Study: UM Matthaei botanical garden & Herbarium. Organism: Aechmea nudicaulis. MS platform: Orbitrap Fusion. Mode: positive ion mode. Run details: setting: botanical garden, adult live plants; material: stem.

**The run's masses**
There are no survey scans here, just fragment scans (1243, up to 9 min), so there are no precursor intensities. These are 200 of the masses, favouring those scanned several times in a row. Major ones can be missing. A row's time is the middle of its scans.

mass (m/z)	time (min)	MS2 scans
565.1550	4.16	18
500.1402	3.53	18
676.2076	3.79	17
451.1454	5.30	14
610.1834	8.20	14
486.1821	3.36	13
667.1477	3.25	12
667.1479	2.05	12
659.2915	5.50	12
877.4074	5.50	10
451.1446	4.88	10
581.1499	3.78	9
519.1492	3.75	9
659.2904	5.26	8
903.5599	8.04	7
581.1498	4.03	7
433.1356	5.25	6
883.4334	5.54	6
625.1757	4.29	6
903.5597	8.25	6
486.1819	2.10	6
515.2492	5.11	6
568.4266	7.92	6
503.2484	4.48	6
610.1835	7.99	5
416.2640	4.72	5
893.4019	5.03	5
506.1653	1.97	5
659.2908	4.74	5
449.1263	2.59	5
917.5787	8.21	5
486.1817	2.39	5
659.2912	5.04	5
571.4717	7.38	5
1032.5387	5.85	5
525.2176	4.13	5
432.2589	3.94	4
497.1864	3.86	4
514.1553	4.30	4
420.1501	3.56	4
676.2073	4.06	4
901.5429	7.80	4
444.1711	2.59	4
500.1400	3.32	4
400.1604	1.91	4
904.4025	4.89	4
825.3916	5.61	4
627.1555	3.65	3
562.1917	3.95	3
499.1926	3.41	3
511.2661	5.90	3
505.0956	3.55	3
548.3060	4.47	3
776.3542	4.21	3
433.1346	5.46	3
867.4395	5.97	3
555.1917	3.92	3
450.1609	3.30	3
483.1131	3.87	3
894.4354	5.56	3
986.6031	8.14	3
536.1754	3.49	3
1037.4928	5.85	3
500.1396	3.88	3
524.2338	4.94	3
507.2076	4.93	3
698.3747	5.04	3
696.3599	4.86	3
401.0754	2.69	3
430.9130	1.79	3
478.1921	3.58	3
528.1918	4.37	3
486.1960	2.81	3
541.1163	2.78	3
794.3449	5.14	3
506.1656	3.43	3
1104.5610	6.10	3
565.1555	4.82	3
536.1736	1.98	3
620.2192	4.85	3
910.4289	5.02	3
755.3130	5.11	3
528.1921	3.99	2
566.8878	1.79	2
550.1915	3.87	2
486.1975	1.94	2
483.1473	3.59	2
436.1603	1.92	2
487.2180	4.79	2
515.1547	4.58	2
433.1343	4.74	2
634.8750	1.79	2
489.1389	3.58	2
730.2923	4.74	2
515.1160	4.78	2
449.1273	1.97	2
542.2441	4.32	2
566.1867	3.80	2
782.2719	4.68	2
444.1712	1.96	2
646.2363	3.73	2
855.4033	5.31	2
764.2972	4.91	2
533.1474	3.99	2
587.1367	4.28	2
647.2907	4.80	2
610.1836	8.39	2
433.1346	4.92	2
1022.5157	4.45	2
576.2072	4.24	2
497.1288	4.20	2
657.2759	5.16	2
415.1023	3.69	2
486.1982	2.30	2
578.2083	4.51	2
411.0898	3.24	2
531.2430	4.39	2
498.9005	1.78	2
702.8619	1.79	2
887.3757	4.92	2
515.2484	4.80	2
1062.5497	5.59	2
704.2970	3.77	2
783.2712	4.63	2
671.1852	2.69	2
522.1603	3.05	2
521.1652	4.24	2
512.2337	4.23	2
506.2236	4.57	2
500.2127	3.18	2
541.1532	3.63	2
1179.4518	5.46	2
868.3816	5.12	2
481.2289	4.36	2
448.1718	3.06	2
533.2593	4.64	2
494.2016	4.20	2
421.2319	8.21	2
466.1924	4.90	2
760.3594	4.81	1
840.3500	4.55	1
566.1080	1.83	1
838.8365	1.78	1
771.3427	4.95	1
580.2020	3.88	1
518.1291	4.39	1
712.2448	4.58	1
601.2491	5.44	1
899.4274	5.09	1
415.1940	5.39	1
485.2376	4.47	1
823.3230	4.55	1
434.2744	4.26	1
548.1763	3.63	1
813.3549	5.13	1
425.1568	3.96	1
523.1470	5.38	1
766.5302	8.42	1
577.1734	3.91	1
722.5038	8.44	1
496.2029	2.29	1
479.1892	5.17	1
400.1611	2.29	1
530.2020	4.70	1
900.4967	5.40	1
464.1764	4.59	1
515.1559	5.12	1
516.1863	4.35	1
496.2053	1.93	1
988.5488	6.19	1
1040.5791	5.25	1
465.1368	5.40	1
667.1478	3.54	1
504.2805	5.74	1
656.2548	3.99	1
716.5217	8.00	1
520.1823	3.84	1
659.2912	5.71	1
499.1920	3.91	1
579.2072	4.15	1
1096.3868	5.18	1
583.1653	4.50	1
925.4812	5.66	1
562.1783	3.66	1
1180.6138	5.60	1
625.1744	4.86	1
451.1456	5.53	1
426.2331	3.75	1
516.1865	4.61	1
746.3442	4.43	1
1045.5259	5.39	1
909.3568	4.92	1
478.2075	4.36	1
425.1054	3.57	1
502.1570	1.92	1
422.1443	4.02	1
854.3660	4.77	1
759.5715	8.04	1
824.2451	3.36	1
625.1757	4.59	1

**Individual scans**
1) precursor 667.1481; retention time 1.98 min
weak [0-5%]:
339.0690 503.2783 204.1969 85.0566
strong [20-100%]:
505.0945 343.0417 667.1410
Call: Likely formula C27H32O18 ([M+Na]+, ion C27H32NaO18+).
Annotated peaks:
- 667.1410 C27H32NaO18+ (precursor)
- 505.0945 C21H22NaO13+ (loss of C6H10O5)
- 343.0417 C15H12NaO8+
- 339.0690 C13H16NaO9+

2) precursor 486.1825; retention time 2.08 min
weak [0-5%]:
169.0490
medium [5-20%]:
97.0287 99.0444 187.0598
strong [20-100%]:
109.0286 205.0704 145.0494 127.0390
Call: Likely formula C18H28O14 ([M+NH4]+, ion C18H32NO14+).
Structure candidates for C18H28O14 [M+NH4]+, most likely first:
- CC(=O)OCC1OC(OC2(COC(C)=O)OC(CO)C(O)C2O)C(O)C(OC(C)=O)C1O 0.06
- CC(=O)OCC1OC(CO)(OC2OC(CO)C(O)C(OC(C)=O)C2O)C(O)C1OC(C)=O 0.05
- CC(=O)OCC1OC(OC2(CO)OC(COC(C)=O)C(OC(C)=O)C2O)C(O)C(O)C1O 0.04
- something else 0.85
Annotated peaks:
- 205.0704 C8H13O6+
- 187.0598 C8H11O5+
- 109.0286 C6H5O2+
- 99.0444 C5H7O2+
- 97.0287 C5H5O2+

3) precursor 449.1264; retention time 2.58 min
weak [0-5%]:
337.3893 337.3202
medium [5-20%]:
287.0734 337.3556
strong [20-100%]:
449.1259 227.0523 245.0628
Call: Likely formula C16H26O13 ([M+Na]+, ion C16H26NaO13+).
Structure candidates for C16H26O13 [M+Na]+, most likely first:
- CC(=O)OCC1OC(OC2(CO)OC(CO)C(O)C2OC(C)=O)C(O)C(O)C1O 0.15
- CC(=O)OCC1OC(OC2(CO)OC(CO)C(OC(C)=O)C2O)C(O)C(O)C1O 0.10
- 6',6''-diacetyl-beta-sophorose, CC(=O)OCC1OC(OC2C(O)OC(COC(C)=O)C(O)C2O)C(O)C(O)C1O 0.04
- CC(=O)OCC1OC(CO)(OC2OC(CO)C(O)C(OC(C)=O)C2O)C(O)C1O 0.04
- something else 0.67
Annotated peaks:
- 449.1259 C16H26NaO13+ (precursor)
- 287.0734 C10H16NaO8+ (loss of C6H10O5)
- 245.0628 C8H14NaO7+
- 227.0523 C8H12NaO6+

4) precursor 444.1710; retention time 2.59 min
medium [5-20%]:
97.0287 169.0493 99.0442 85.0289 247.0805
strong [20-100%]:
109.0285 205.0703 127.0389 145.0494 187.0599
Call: Appears at about the same time as scan 3, and the two masses fit one molecule, C16H26O13, as [M+Na]+ there and [M+NH4]+ here. Tentatively CC(=O)OCC1OC(OC2C(COC(C)=O)OC(O)C(O)C2O)C(O)C(O)C1O or a related isomer (C16H26O13, [M+NH4]+). Likely class: Organooxygen compounds.
Annotated peaks:
- 247.0805 C10H15O7+ (loss of C6H15NO6)
- 205.0703 C8H13O6+
- 187.0599 C8H11O5+
- 169.0493 C8H9O4+
- 109.0285 C6H5O2+
- 99.0442 C5H7O2+
- 97.0287 C5H5O2+
- 85.0289 C4H5O2+

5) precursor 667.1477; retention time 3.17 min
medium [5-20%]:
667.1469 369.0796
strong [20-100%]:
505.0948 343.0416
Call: Likely formula C27H32O18 ([M+Na]+, ion C27H32NaO18+).
Annotated peaks:
- 667.1469 C27H32NaO18+ (precursor)
- 505.0948 C21H22NaO13+ (loss of C6H10O5)
- 343.0416 C15H12NaO8+

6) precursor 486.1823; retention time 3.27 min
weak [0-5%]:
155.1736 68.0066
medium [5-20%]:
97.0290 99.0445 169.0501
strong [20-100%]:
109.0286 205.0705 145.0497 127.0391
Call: Likely formula C18H28O14 ([M+NH4]+, ion C18H32NO14+).
Structure candidates for C18H28O14 [M+NH4]+, most likely first:
- CC(=O)OCC1OC(OC2(COC(C)=O)OC(CO)C(O)C2O)C(O)C(OC(C)=O)C1O 0.06
- CC(=O)OCC1OC(CO)(OC2OC(CO)C(O)C(OC(C)=O)C2O)C(O)C1OC(C)=O 0.05
- CC(=O)OCC1OC(OC2(CO)OC(COC(C)=O)C(OC(C)=O)C2O)C(O)C(O)C1O 0.04
- something else 0.85
Annotated peaks:
- 205.0705 C8H13O6+
- 169.0501 C8H9O4+
- 109.0286 C6H5O2+
- 99.0445 C5H7O2+
- 97.0290 C5H5O2+

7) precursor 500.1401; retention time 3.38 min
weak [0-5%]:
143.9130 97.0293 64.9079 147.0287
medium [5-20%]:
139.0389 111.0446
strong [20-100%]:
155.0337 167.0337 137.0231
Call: Likely formula C21H22O13 ([M+NH4]+, ion C21H26NO13+).
Structure candidates for C21H22O13 [M+NH4]+, most likely first:
- O=C(O)Cc1c(O)cc(OC2OC(CO)C(O)C(O)C2O)cc1OC(=O)c1ccc(O)c(O)c1 0.15
- O=C(O)Cc1c(O)cc(O)cc1OC1OC(COC(=O)c2ccc(O)c(O)c2)C(O)C(O)C1O (in silico) 0.04
- something else 0.81
Annotated peaks:
- 167.0337 C8H7O4+
- 155.0337 C7H7O4+
- 139.0389 C7H7O3+
- 137.0231 C7H5O3+
- 111.0446 C6H7O2+

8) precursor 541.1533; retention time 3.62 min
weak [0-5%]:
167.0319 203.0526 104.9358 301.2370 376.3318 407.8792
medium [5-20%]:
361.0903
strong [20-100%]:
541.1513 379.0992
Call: [M+Na]+ of C22H30O14; probably Sibiricose A5, COc1cc(C=CC(=O)OC2C(O)C(CO)OC2(CO)OC2OC(CO)C(O)C(O)C2O)ccc1O or a near isomer. Likely class: Cinnamic acids and derivatives.
Structure candidates for C22H30O14 [M+Na]+, most likely first:
- Sibiricose A5, COc1cc(C=CC(=O)OC2C(O)C(CO)OC2(CO)OC2OC(CO)C(O)C(O)C2O)ccc1O 0.08
- COc1cc(C=CC(=O)OCC2OC(CO)(OC3OC(CO)C(O)C(O)C3O)C(O)C2O)ccc1O 0.04
- something else 0.88
Annotated peaks:
- 541.1513 C22H30NaO14+ (precursor)
- 379.0992 C16H20NaO9+ (loss of C6H10O5)
- 361.0903 C16H18NaO8+ (loss of C6H12O6)
- 203.0526 C6H12NaO6+
- 167.0319 C6H8NaO4+

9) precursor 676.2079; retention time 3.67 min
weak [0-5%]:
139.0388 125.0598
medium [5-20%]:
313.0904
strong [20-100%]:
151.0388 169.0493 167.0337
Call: Likely formula C28H34O18 ([M+NH4]+, ion C28H38NO18+).
Annotated peaks:
- 313.0904 C14H17O8+
- 169.0493 C8H9O4+
- 167.0337 C8H7O4+
- 151.0388 C8H7O3+
- 139.0388 C7H7O3+

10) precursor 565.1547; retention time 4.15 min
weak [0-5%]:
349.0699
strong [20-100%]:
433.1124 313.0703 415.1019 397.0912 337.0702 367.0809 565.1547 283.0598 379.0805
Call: Likely formula C26H28O14 ([M+H]+, ion C26H29O14+).
Structure candidates for C26H28O14 [M+H]+, most likely first:
- O=c1cc(-c2ccc(O)cc2)oc2c(C3OC(CO)C(O)C(O)C3OC3OCC(O)C(O)C3O)c(O)cc(O)c12 0.34
- Isovitexin 2''-O-arabinoside, O=c1cc(-c2ccc(O)cc2)oc2cc(O)c(C3OC(CO)C(O)C(O)C3OC3OCC(O)C(O)C3O)c(O)c12 0.13
- something else 0.53
Annotated peaks:
- 565.1547 C26H29O14+ (precursor)
- 433.1124 C21H21O10+ (loss of C5H8O4)
- 415.1019 C21H19O9+ (loss of C5H10O5)
- 397.0912 C21H17O8+ (loss of C5H12O6)
- 367.0809 C20H15O7+ (loss of C6H14O7)
- 337.0702 C19H13O6+
- 313.0703 C17H13O6+
- 283.0598 C16H11O5+

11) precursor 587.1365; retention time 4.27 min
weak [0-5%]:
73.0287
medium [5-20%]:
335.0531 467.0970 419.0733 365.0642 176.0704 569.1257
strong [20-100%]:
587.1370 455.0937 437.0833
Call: [M+Na]+ of C26H28O14. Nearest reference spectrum Isovitexin 2''-O-arabinoside, O=c1cc(-c2ccc(O)cc2)oc2cc(O)c(C3OC(CO)C(O)C(O)C3OC3OCC(O)C(O)C3O)c(O)c12; the fit is partial, so an isomer is as likely.
Annotated peaks:
- 587.1370 C26H28NaO14+ (precursor)
- 569.1257 C26H26NaO13+ (loss of H2O)
- 467.0970 C24H19O10+
- 455.0937 C21H20NaO10+ (loss of C5H8O4)
- 437.0833 C21H18NaO9+ (loss of C5H10O5)
- 419.0733 C21H16NaO8+ (loss of C5H12O6)
- 73.0287 C3H5O2+

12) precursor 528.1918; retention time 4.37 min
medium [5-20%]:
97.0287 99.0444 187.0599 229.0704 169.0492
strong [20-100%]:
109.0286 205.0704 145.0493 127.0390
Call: Tentatively CC(=O)OCC1OC(OC2(COC(C)=O)OC(CO)C(O)C2O)C(OC(C)=O)C(OC(C)=O)C1O or a related isomer (C20H30O15, [M+NH4]+). Likely class: Carboxylic acids and derivatives.
Structure candidates for C20H30O15 [M+NH4]+, most likely first:
- CC(=O)OCC1OC(OC2(COC(C)=O)OC(CO)C(O)C2O)C(OC(C)=O)C(OC(C)=O)C1O 0.22
- CC(=O)OC1C(OC2(CO)OC(CO)C(OC(C)=O)C2OC(C)=O)OC(CO)C(O)C1OC(C)=O 0.05
- CC(=O)OCC1OC(OC2OC(COC(C)=O)C(OC(C)=O)C(OC(C)=O)C2O)C(O)C(O)C1O 0.04
- something else 0.69
Annotated peaks:
- 229.0704 C10H13O6+
- 205.0704 C8H13O6+
- 187.0599 C8H11O5+
- 169.0492 C8H9O4+
- 109.0286 C6H5O2+
- 99.0444 C5H7O2+
- 97.0287 C5H5O2+

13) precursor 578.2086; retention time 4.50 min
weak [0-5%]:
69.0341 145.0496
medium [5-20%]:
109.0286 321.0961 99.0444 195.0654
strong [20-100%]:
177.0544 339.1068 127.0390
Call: Tentatively COc1cc(C=CC(=O)OCC2OC(CO)(OC3OC(COC(C)=O)C(O)C(O)C3O)C(O)C2O)ccc1O or a related isomer (C24H32O15, [M+NH4]+). Likely class: Cinnamic acids and derivatives.
Structure candidates for C24H32O15 [M+NH4]+, most likely first:
- COc1cc(C=CC(=O)OCC2OC(CO)(OC3OC(COC(C)=O)C(O)C(O)C3O)C(O)C2O)ccc1O 0.23
- something else 0.77
Annotated peaks:
- 339.1068 C16H19O8+
- 321.0961 C16H17O7+
- 195.0654 C10H11O4+
- 177.0544 C10H9O3+
- 109.0286 C6H5O2+
- 99.0444 C5H7O2+
- 69.0341 C4H5O+

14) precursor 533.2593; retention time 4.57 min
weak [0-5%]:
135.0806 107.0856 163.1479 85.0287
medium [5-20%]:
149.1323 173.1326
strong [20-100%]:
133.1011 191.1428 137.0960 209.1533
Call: Tentatively CC1=CC(=O)CC(C)(C)C1C=CC(C)OC1OC(CO)C(O)C(O)C1OC1OC(CO)C(O)C(O)C1O or a related isomer (C25H40O12, [M+H]+). Likely class: Fatty Acyls.
Structure candidates for C25H40O12 [M+H]+, most likely first:
- CC1=CC(=O)CC(C)(C)C1C=CC(C)OC1OC(CO)C(O)C(O)C1OC1OC(CO)C(O)C(O)C1O 0.12
- CC1=CC(=O)CC(C)(C)C1C=CC(C)OC1OC(COC2OC(CO)C(O)C(O)C2O)C(O)C(O)C1O 0.11
- something else 0.77
Annotated peaks:
- 209.1533 C13H21O2+
- 191.1428 C13H19O+
- 173.1326 C13H17+
- 149.1323 C11H17+
- 137.0960 C9H13O+
- 135.0806 C9H11O+
- 133.1011 C10H13+

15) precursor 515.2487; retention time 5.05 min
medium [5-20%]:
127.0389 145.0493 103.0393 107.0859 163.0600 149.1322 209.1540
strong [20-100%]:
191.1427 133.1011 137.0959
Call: Level 3: related to the [M+H]+ ion of a known compound, CC1=C(C=CC(C)OC2OC(CO)C(O)C(O)C2OC2OCC(O)(CO)C2O)C(C)(C)CC(=O)C1, with +C (+12.0000 Da). So [M+H]+ of C25H38O11. The link is tentative.
Annotated peaks:
- 209.1540 C13H21O2+
- 191.1427 C13H19O+
- 149.1322 C11H17+
- 137.0959 C9H13O+
- 133.1011 C10H13+
- 107.0859 C8H11+

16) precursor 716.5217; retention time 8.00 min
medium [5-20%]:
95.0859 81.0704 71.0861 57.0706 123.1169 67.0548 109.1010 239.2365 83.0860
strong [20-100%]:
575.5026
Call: Lipid: PE 34:2 (C39H74NO8P, [M+H]+).
Annotated peaks:
- 575.5026 C37H67O4+ (loss of C2H8NO4P)
- 239.2365 C16H31O+
- 123.1169 C9H15+
- 109.1010 C8H13+
- 95.0859 C7H11+
- 83.0860 C6H11+
- 81.0704 C6H9+
- 71.0861 C5H11+
- 67.0548 C5H7+
- 57.0706 C4H9+

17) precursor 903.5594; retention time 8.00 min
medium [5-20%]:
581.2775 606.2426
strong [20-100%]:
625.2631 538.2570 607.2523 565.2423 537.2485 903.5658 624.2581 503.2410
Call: Tentatively C=Cc1c(C)c2cc3nc(c4c5nc(cc6[nH]c(cc1[nH]2)c(C)c6CC)C(C)=C5C(=O)OC4(O)C(=O)OC)C(CCC(=O)OCC=C(C)CCCC(C)CCCC(C)CCCC(C)C)C3C or a related isomer (C55H74N4O7, [M+H]+). Likely class: Tetrapyrroles and derivatives.
Annotated peaks:
- 903.5658 C55H75N4O7+ (precursor)
- 625.2631 C35H37N4O7+
- 624.2581 C35H36N4O7+•
- 607.2523 C35H35N4O6+
- 581.2775 C34H37N4O5+
- 565.2423 C33H33N4O5+
- 537.2485 C32H33N4O4+

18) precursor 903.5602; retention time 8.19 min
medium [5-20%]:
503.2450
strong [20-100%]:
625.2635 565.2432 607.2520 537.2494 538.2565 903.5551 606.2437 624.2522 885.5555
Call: Tentatively C=Cc1c(C)c2cc3nc(c4c5nc(cc6[nH]c(cc1[nH]2)c(C)c6CC)C(C)=C5C(=O)OC4(O)C(=O)OC)C(CCC(=O)OCC=C(C)CCCC(C)CCCC(C)CCCC(C)C)C3C or a related isomer (C55H74N4O7, [M+H]+). Likely class: Tetrapyrroles and derivatives.
Annotated peaks:
- 903.5551 C55H75N4O7+ (precursor)
- 885.5555 C55H73N4O6+ (loss of H2O)
- 625.2635 C35H37N4O7+
- 607.2520 C35H35N4O6+
- 565.2432 C33H33N4O5+
- 537.2494 C32H33N4O4+

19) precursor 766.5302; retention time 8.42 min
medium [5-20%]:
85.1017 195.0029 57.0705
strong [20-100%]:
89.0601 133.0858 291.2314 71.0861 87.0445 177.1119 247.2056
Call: Tentatively CCCCCCCCCc1ccc(OCCOCCOCCOCCOCCOCCOCCOCCOCCOCCOCCOCCO)cc1 or a related isomer (C39H72O13, [M+NH4]+). Likely class: Phenol ethers.
Structure candidates for C39H72O13 [M+NH4]+, most likely first:
- CCCCCCCCCc1ccc(OCCOCCOCCOCCOCCOCCOCCOCCOCCOCCOCCOCCO)cc1 0.34
- CCCCCCC(C)(C)c1ccc(OCCOCCOCCOCCOCCOCCOCCOCCOCCOCCOCCOCCO)cc1 0.10
- CCC(C)CCC(CC)c1ccc(OCCOCCOCCOCCOCCOCCOCCOCCOCCOCCOCCOCCO)cc1 0.06
- CCCCC(CCCC)c1ccc(OCCOCCOCCOCCOCCOCCOCCOCCOCCOCCOCCOCCO)cc1 0.03
- something else 0.47
Annotated peaks:
- 291.2314 C19H31O2+
- 247.2056 C17H27O+
- 177.1119 C8H17O4+
- 133.0858 C6H13O3+
- 89.0601 C4H9O2+
- 87.0445 C4H7O2+
- 85.1017 C6H13+
- 71.0861 C5H11+
- 57.0705 C4H9+

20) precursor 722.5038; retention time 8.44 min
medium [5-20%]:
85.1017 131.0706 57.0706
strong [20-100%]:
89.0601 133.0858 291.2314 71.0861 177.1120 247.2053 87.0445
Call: Tentatively CCCCCCCCCc1ccc(OCCOCCOCCOCCOCCOCCOCCOCCOCCOCCOCCO)cc1 or a related isomer (C37H68O12, [M+NH4]+). Likely class: Phenol ethers.
Structure candidates for C37H68O12 [M+NH4]+, most likely first:
- CCCCCCCCCc1ccc(OCCOCCOCCOCCOCCOCCOCCOCCOCCOCCOCCO)cc1 0.37
- CCCCCCC(C)(C)c1ccc(OCCOCCOCCOCCOCCOCCOCCOCCOCCOCCOCCO)cc1 0.11
- CCC(C)CCC(CC)c1ccc(OCCOCCOCCOCCOCCOCCOCCOCCOCCOCCOCCO)cc1 0.06
- something else 0.46
Annotated peaks:
- 291.2314 C19H31O2+
- 247.2053 C17H27O+
- 177.1120 C8H17O4+
- 133.0858 C6H13O3+
- 131.0706 C6H11O3+
- 89.0601 C4H9O2+
- 87.0445 C4H7O2+
- 85.1017 C6H13+
- 71.0861 C5H11+
- 57.0706 C4H9+

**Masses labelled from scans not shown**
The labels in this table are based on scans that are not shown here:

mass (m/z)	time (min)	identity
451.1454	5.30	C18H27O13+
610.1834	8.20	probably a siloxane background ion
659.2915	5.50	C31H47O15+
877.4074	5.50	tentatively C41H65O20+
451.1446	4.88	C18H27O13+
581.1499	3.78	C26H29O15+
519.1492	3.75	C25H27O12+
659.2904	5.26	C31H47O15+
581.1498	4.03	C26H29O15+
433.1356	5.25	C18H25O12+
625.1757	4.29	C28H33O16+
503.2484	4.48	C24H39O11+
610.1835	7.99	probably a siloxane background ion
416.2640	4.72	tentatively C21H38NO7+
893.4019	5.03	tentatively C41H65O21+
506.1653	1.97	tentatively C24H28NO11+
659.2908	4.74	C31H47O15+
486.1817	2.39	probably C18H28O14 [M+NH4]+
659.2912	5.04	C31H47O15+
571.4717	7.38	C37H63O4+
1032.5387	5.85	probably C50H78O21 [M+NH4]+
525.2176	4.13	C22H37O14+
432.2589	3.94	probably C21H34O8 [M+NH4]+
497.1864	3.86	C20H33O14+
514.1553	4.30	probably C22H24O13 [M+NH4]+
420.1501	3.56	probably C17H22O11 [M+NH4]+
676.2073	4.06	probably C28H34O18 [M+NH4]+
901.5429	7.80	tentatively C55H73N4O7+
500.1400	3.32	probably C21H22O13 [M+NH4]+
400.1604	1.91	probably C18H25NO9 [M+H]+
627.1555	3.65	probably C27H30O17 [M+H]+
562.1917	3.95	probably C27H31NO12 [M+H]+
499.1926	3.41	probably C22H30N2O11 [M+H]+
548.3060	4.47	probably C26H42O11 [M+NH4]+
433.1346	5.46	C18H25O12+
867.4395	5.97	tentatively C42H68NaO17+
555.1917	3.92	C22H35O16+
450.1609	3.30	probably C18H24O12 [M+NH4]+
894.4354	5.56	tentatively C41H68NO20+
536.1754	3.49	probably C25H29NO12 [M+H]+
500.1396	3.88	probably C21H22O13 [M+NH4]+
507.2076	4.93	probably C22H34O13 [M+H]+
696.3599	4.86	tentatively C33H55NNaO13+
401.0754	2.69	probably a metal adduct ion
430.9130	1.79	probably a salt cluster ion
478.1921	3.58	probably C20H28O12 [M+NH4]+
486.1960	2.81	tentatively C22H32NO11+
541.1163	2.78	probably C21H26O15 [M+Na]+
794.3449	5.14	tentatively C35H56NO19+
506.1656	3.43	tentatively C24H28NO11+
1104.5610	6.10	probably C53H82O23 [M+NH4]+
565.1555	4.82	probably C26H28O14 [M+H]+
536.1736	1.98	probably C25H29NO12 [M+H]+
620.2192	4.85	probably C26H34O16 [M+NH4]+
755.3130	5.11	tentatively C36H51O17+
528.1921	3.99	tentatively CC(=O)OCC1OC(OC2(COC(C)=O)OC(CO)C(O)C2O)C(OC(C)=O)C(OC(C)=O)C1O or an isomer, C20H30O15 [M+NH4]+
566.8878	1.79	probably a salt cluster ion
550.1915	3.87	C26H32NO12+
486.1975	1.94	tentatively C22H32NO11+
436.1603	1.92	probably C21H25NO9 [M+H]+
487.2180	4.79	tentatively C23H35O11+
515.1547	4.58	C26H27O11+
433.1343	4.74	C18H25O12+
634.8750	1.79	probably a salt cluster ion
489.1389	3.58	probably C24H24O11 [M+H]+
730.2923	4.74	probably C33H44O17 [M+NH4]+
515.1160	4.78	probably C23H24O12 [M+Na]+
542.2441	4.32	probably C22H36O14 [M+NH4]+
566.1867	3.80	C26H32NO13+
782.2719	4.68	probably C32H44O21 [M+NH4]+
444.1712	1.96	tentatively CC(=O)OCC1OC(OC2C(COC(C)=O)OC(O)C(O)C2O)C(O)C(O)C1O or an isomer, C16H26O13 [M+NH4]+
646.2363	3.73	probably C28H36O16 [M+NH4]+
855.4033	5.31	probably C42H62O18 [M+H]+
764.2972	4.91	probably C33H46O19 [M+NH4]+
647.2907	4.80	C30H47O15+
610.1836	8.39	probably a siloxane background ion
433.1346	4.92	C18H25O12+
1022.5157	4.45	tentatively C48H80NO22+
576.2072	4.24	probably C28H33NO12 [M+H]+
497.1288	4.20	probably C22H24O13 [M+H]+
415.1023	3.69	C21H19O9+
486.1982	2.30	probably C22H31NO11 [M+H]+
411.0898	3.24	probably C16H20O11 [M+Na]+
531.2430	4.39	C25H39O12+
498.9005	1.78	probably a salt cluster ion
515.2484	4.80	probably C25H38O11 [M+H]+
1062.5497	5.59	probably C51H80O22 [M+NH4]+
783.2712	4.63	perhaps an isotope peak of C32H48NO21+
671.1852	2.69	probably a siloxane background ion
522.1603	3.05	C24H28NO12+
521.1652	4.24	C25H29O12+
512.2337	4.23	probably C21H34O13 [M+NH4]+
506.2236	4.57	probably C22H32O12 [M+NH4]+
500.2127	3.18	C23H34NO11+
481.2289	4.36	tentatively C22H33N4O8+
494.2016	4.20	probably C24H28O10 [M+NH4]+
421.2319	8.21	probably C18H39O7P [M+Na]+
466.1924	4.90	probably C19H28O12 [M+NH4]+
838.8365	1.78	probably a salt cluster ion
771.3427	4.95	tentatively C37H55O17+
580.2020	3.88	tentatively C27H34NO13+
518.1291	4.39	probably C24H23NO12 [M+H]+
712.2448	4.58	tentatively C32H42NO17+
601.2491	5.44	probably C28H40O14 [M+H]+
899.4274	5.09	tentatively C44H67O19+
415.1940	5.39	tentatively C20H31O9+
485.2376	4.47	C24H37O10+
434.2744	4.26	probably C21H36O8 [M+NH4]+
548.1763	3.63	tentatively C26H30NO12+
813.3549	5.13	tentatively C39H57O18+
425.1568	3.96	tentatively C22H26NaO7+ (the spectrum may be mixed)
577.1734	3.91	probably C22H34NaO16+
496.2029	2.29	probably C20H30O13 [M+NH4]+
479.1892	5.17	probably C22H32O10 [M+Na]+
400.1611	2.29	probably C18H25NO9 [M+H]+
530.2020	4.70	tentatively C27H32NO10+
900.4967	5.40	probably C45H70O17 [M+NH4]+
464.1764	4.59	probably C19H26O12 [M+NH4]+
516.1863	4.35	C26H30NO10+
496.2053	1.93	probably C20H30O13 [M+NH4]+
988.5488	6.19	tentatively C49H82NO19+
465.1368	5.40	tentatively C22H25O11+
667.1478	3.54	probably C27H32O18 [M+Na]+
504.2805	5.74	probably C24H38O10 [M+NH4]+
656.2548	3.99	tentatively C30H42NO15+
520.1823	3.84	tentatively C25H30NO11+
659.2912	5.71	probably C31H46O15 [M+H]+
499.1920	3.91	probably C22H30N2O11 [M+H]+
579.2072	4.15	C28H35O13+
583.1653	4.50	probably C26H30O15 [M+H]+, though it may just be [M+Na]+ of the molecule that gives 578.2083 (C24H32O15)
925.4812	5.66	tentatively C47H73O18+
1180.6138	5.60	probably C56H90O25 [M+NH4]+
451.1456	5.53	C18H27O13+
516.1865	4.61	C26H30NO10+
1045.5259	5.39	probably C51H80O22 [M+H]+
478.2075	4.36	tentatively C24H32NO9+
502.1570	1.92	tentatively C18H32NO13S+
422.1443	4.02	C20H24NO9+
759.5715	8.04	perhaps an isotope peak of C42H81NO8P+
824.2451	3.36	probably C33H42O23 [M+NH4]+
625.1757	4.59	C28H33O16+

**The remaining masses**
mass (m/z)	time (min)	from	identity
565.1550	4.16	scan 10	probably C26H28O14 [M+H]+
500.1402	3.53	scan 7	probably C21H22O13 [M+NH4]+
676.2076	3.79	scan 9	probably C28H34O18 [M+NH4]+
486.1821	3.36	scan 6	probably C18H28O14 [M+NH4]+
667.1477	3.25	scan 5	probably C27H32O18 [M+Na]+
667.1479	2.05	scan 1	probably C27H32O18 [M+Na]+
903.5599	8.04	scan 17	tentatively C=Cc1c(C)c2cc3nc(c4c5nc(cc6[nH]c(cc1[nH]2)c(C)c6CC)C(C)=C5C(=O)OC4(O)C(=O)OC)C(CCC(=O)OCC=C(C)CCCC(C)CCCC(C)CCCC(C)C)C3C or an isomer, C55H74N4O7 [M+H]+
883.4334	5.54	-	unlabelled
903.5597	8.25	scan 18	tentatively C=Cc1c(C)c2cc3nc(c4c5nc(cc6[nH]c(cc1[nH]2)c(C)c6CC)C(C)=C5C(=O)OC4(O)C(=O)OC)C(CCC(=O)OCC=C(C)CCCC(C)CCCC(C)CCCC(C)C)C3C or an isomer, C55H74N4O7 [M+H]+
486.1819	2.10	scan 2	probably C18H28O14 [M+NH4]+
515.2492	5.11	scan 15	probably C25H38O11 [M+H]+
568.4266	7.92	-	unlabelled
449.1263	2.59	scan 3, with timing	probably [M+Na]+ of the molecule that gives 444.1711 (C16H26O13)
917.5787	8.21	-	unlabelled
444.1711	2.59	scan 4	tentatively CC(=O)OCC1OC(OC2C(COC(C)=O)OC(O)C(O)C2O)C(O)C(O)C1O or an isomer, C16H26O13 [M+NH4]+
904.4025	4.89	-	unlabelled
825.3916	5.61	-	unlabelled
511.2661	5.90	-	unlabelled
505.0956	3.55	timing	probably [M+Na]+ of the molecule that gives 500.1402 (C21H22O13)
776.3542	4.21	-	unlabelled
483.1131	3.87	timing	probably [M+H]+ of the molecule that gives 500.1396 (C21H22O13)
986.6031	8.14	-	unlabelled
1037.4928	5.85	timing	probably [M+Na]+ of the molecule that gives 1032.5387 (C50H78O21)
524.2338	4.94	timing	probably [M+NH4]+ of the molecule that gives 507.2076 (C22H34O13)
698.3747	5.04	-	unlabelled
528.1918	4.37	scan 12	tentatively CC(=O)OCC1OC(OC2(COC(C)=O)OC(CO)C(O)C2O)C(OC(C)=O)C(OC(C)=O)C1O or an isomer, C20H30O15 [M+NH4]+
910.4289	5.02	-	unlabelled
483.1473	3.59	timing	probably [M+Na]+ of the molecule that gives 478.1921 (C20H28O12)
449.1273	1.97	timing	probably [M+Na]+ of the molecule that gives 444.1712 (C16H26O13)
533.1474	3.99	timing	probably [M+Na]+ of the molecule that gives 528.1921 (C20H30O15)
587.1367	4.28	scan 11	tentatively Isovitexin 2''-O-arabinoside or an isomer, C26H28O14 [M+Na]+
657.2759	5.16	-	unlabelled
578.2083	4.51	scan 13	tentatively COc1cc(C=CC(=O)OCC2OC(CO)(OC3OC(COC(C)=O)C(O)C(O)C3O)C(O)C2O)ccc1O or an isomer, C24H32O15 [M+NH4]+
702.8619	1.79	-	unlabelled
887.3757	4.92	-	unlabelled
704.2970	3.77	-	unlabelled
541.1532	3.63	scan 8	likely Sibiricose A5 or an isomer, C22H30O14 [M+Na]+
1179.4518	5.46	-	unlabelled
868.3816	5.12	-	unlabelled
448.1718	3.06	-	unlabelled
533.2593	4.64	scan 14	tentatively CC1=CC(=O)CC(C)(C)C1C=CC(C)OC1OC(CO)C(O)C(O)C1OC1OC(CO)C(O)C(O)C1O or an isomer, C25H40O12 [M+H]+
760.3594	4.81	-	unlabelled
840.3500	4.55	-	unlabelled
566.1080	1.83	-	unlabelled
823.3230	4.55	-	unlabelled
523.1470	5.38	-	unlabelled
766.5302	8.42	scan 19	tentatively CCCCCCCCCc1ccc(OCCOCCOCCOCCOCCOCCOCCOCCOCCOCCOCCOCCO)cc1 or an isomer, C39H72O13 [M+NH4]+, usually a lab contaminant
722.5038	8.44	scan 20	tentatively CCCCCCCCCc1ccc(OCCOCCOCCOCCOCCOCCOCCOCCOCCOCCOCCO)cc1 or an isomer, C37H68O12 [M+NH4]+, usually a lab contaminant
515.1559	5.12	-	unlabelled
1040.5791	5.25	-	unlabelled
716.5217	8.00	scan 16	PE 34:2, C39H74NO8P [M+H]+
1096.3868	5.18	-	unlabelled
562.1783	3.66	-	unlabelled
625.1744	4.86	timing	probably [M+Na]+ of the molecule that gives 620.2192 (C26H34O16)
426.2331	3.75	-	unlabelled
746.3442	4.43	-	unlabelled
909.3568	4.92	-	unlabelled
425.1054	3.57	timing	probably [M+Na]+ of the molecule that gives 420.1501 (C17H22O11)
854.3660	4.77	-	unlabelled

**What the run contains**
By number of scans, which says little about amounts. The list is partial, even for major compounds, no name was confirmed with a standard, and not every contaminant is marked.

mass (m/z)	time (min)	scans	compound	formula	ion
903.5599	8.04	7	tentatively C=Cc1c(C)c2cc3nc(c4c5nc(cc6[nH]c(cc1[nH]2)c(C)c6CC)C(C)=C5C(=O)OC4(O)C(=O)OC)C(CCC(=O)OCC=C(C)CCCC(C)CCCC(C)CCCC(C)C)C3C or an isomer	C55H74N4O7	[M+H]+
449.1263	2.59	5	tentatively CC(=O)OCC1OC(OC2C(COC(C)=O)OC(O)C(O)C2O)C(O)C(O)C1O or an isomer	C16H26O13	probably [M+Na]+
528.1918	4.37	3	tentatively CC(=O)OCC1OC(OC2(COC(C)=O)OC(CO)C(O)C2O)C(OC(C)=O)C(OC(C)=O)C1O or an isomer	C20H30O15	[M+NH4]+
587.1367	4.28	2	tentatively Isovitexin 2''-O-arabinoside or an isomer	C26H28O14	[M+Na]+
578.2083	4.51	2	tentatively COc1cc(C=CC(=O)OCC2OC(CO)(OC3OC(COC(C)=O)C(O)C(O)C3O)C(O)C2O)ccc1O or an isomer	C24H32O15	[M+NH4]+
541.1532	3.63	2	likely Sibiricose A5 or an isomer	C22H30O14	[M+Na]+
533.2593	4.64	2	tentatively CC1=CC(=O)CC(C)(C)C1C=CC(C)OC1OC(CO)C(O)C(O)C1OC1OC(CO)C(O)C(O)C1O or an isomer	C25H40O12	[M+H]+
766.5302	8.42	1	tentatively CCCCCCCCCc1ccc(OCCOCCOCCOCCOCCOCCOCCOCCOCCOCCOCCOCCO)cc1 or an isomer, usually a lab contaminant	C39H72O13	[M+NH4]+
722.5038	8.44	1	tentatively CCCCCCCCCc1ccc(OCCOCCOCCOCCOCCOCCOCCOCCOCCOCCOCCO)cc1 or an isomer, usually a lab contaminant	C37H68O12	[M+NH4]+
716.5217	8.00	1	PE 34:2	C39H74NO8P	[M+H]+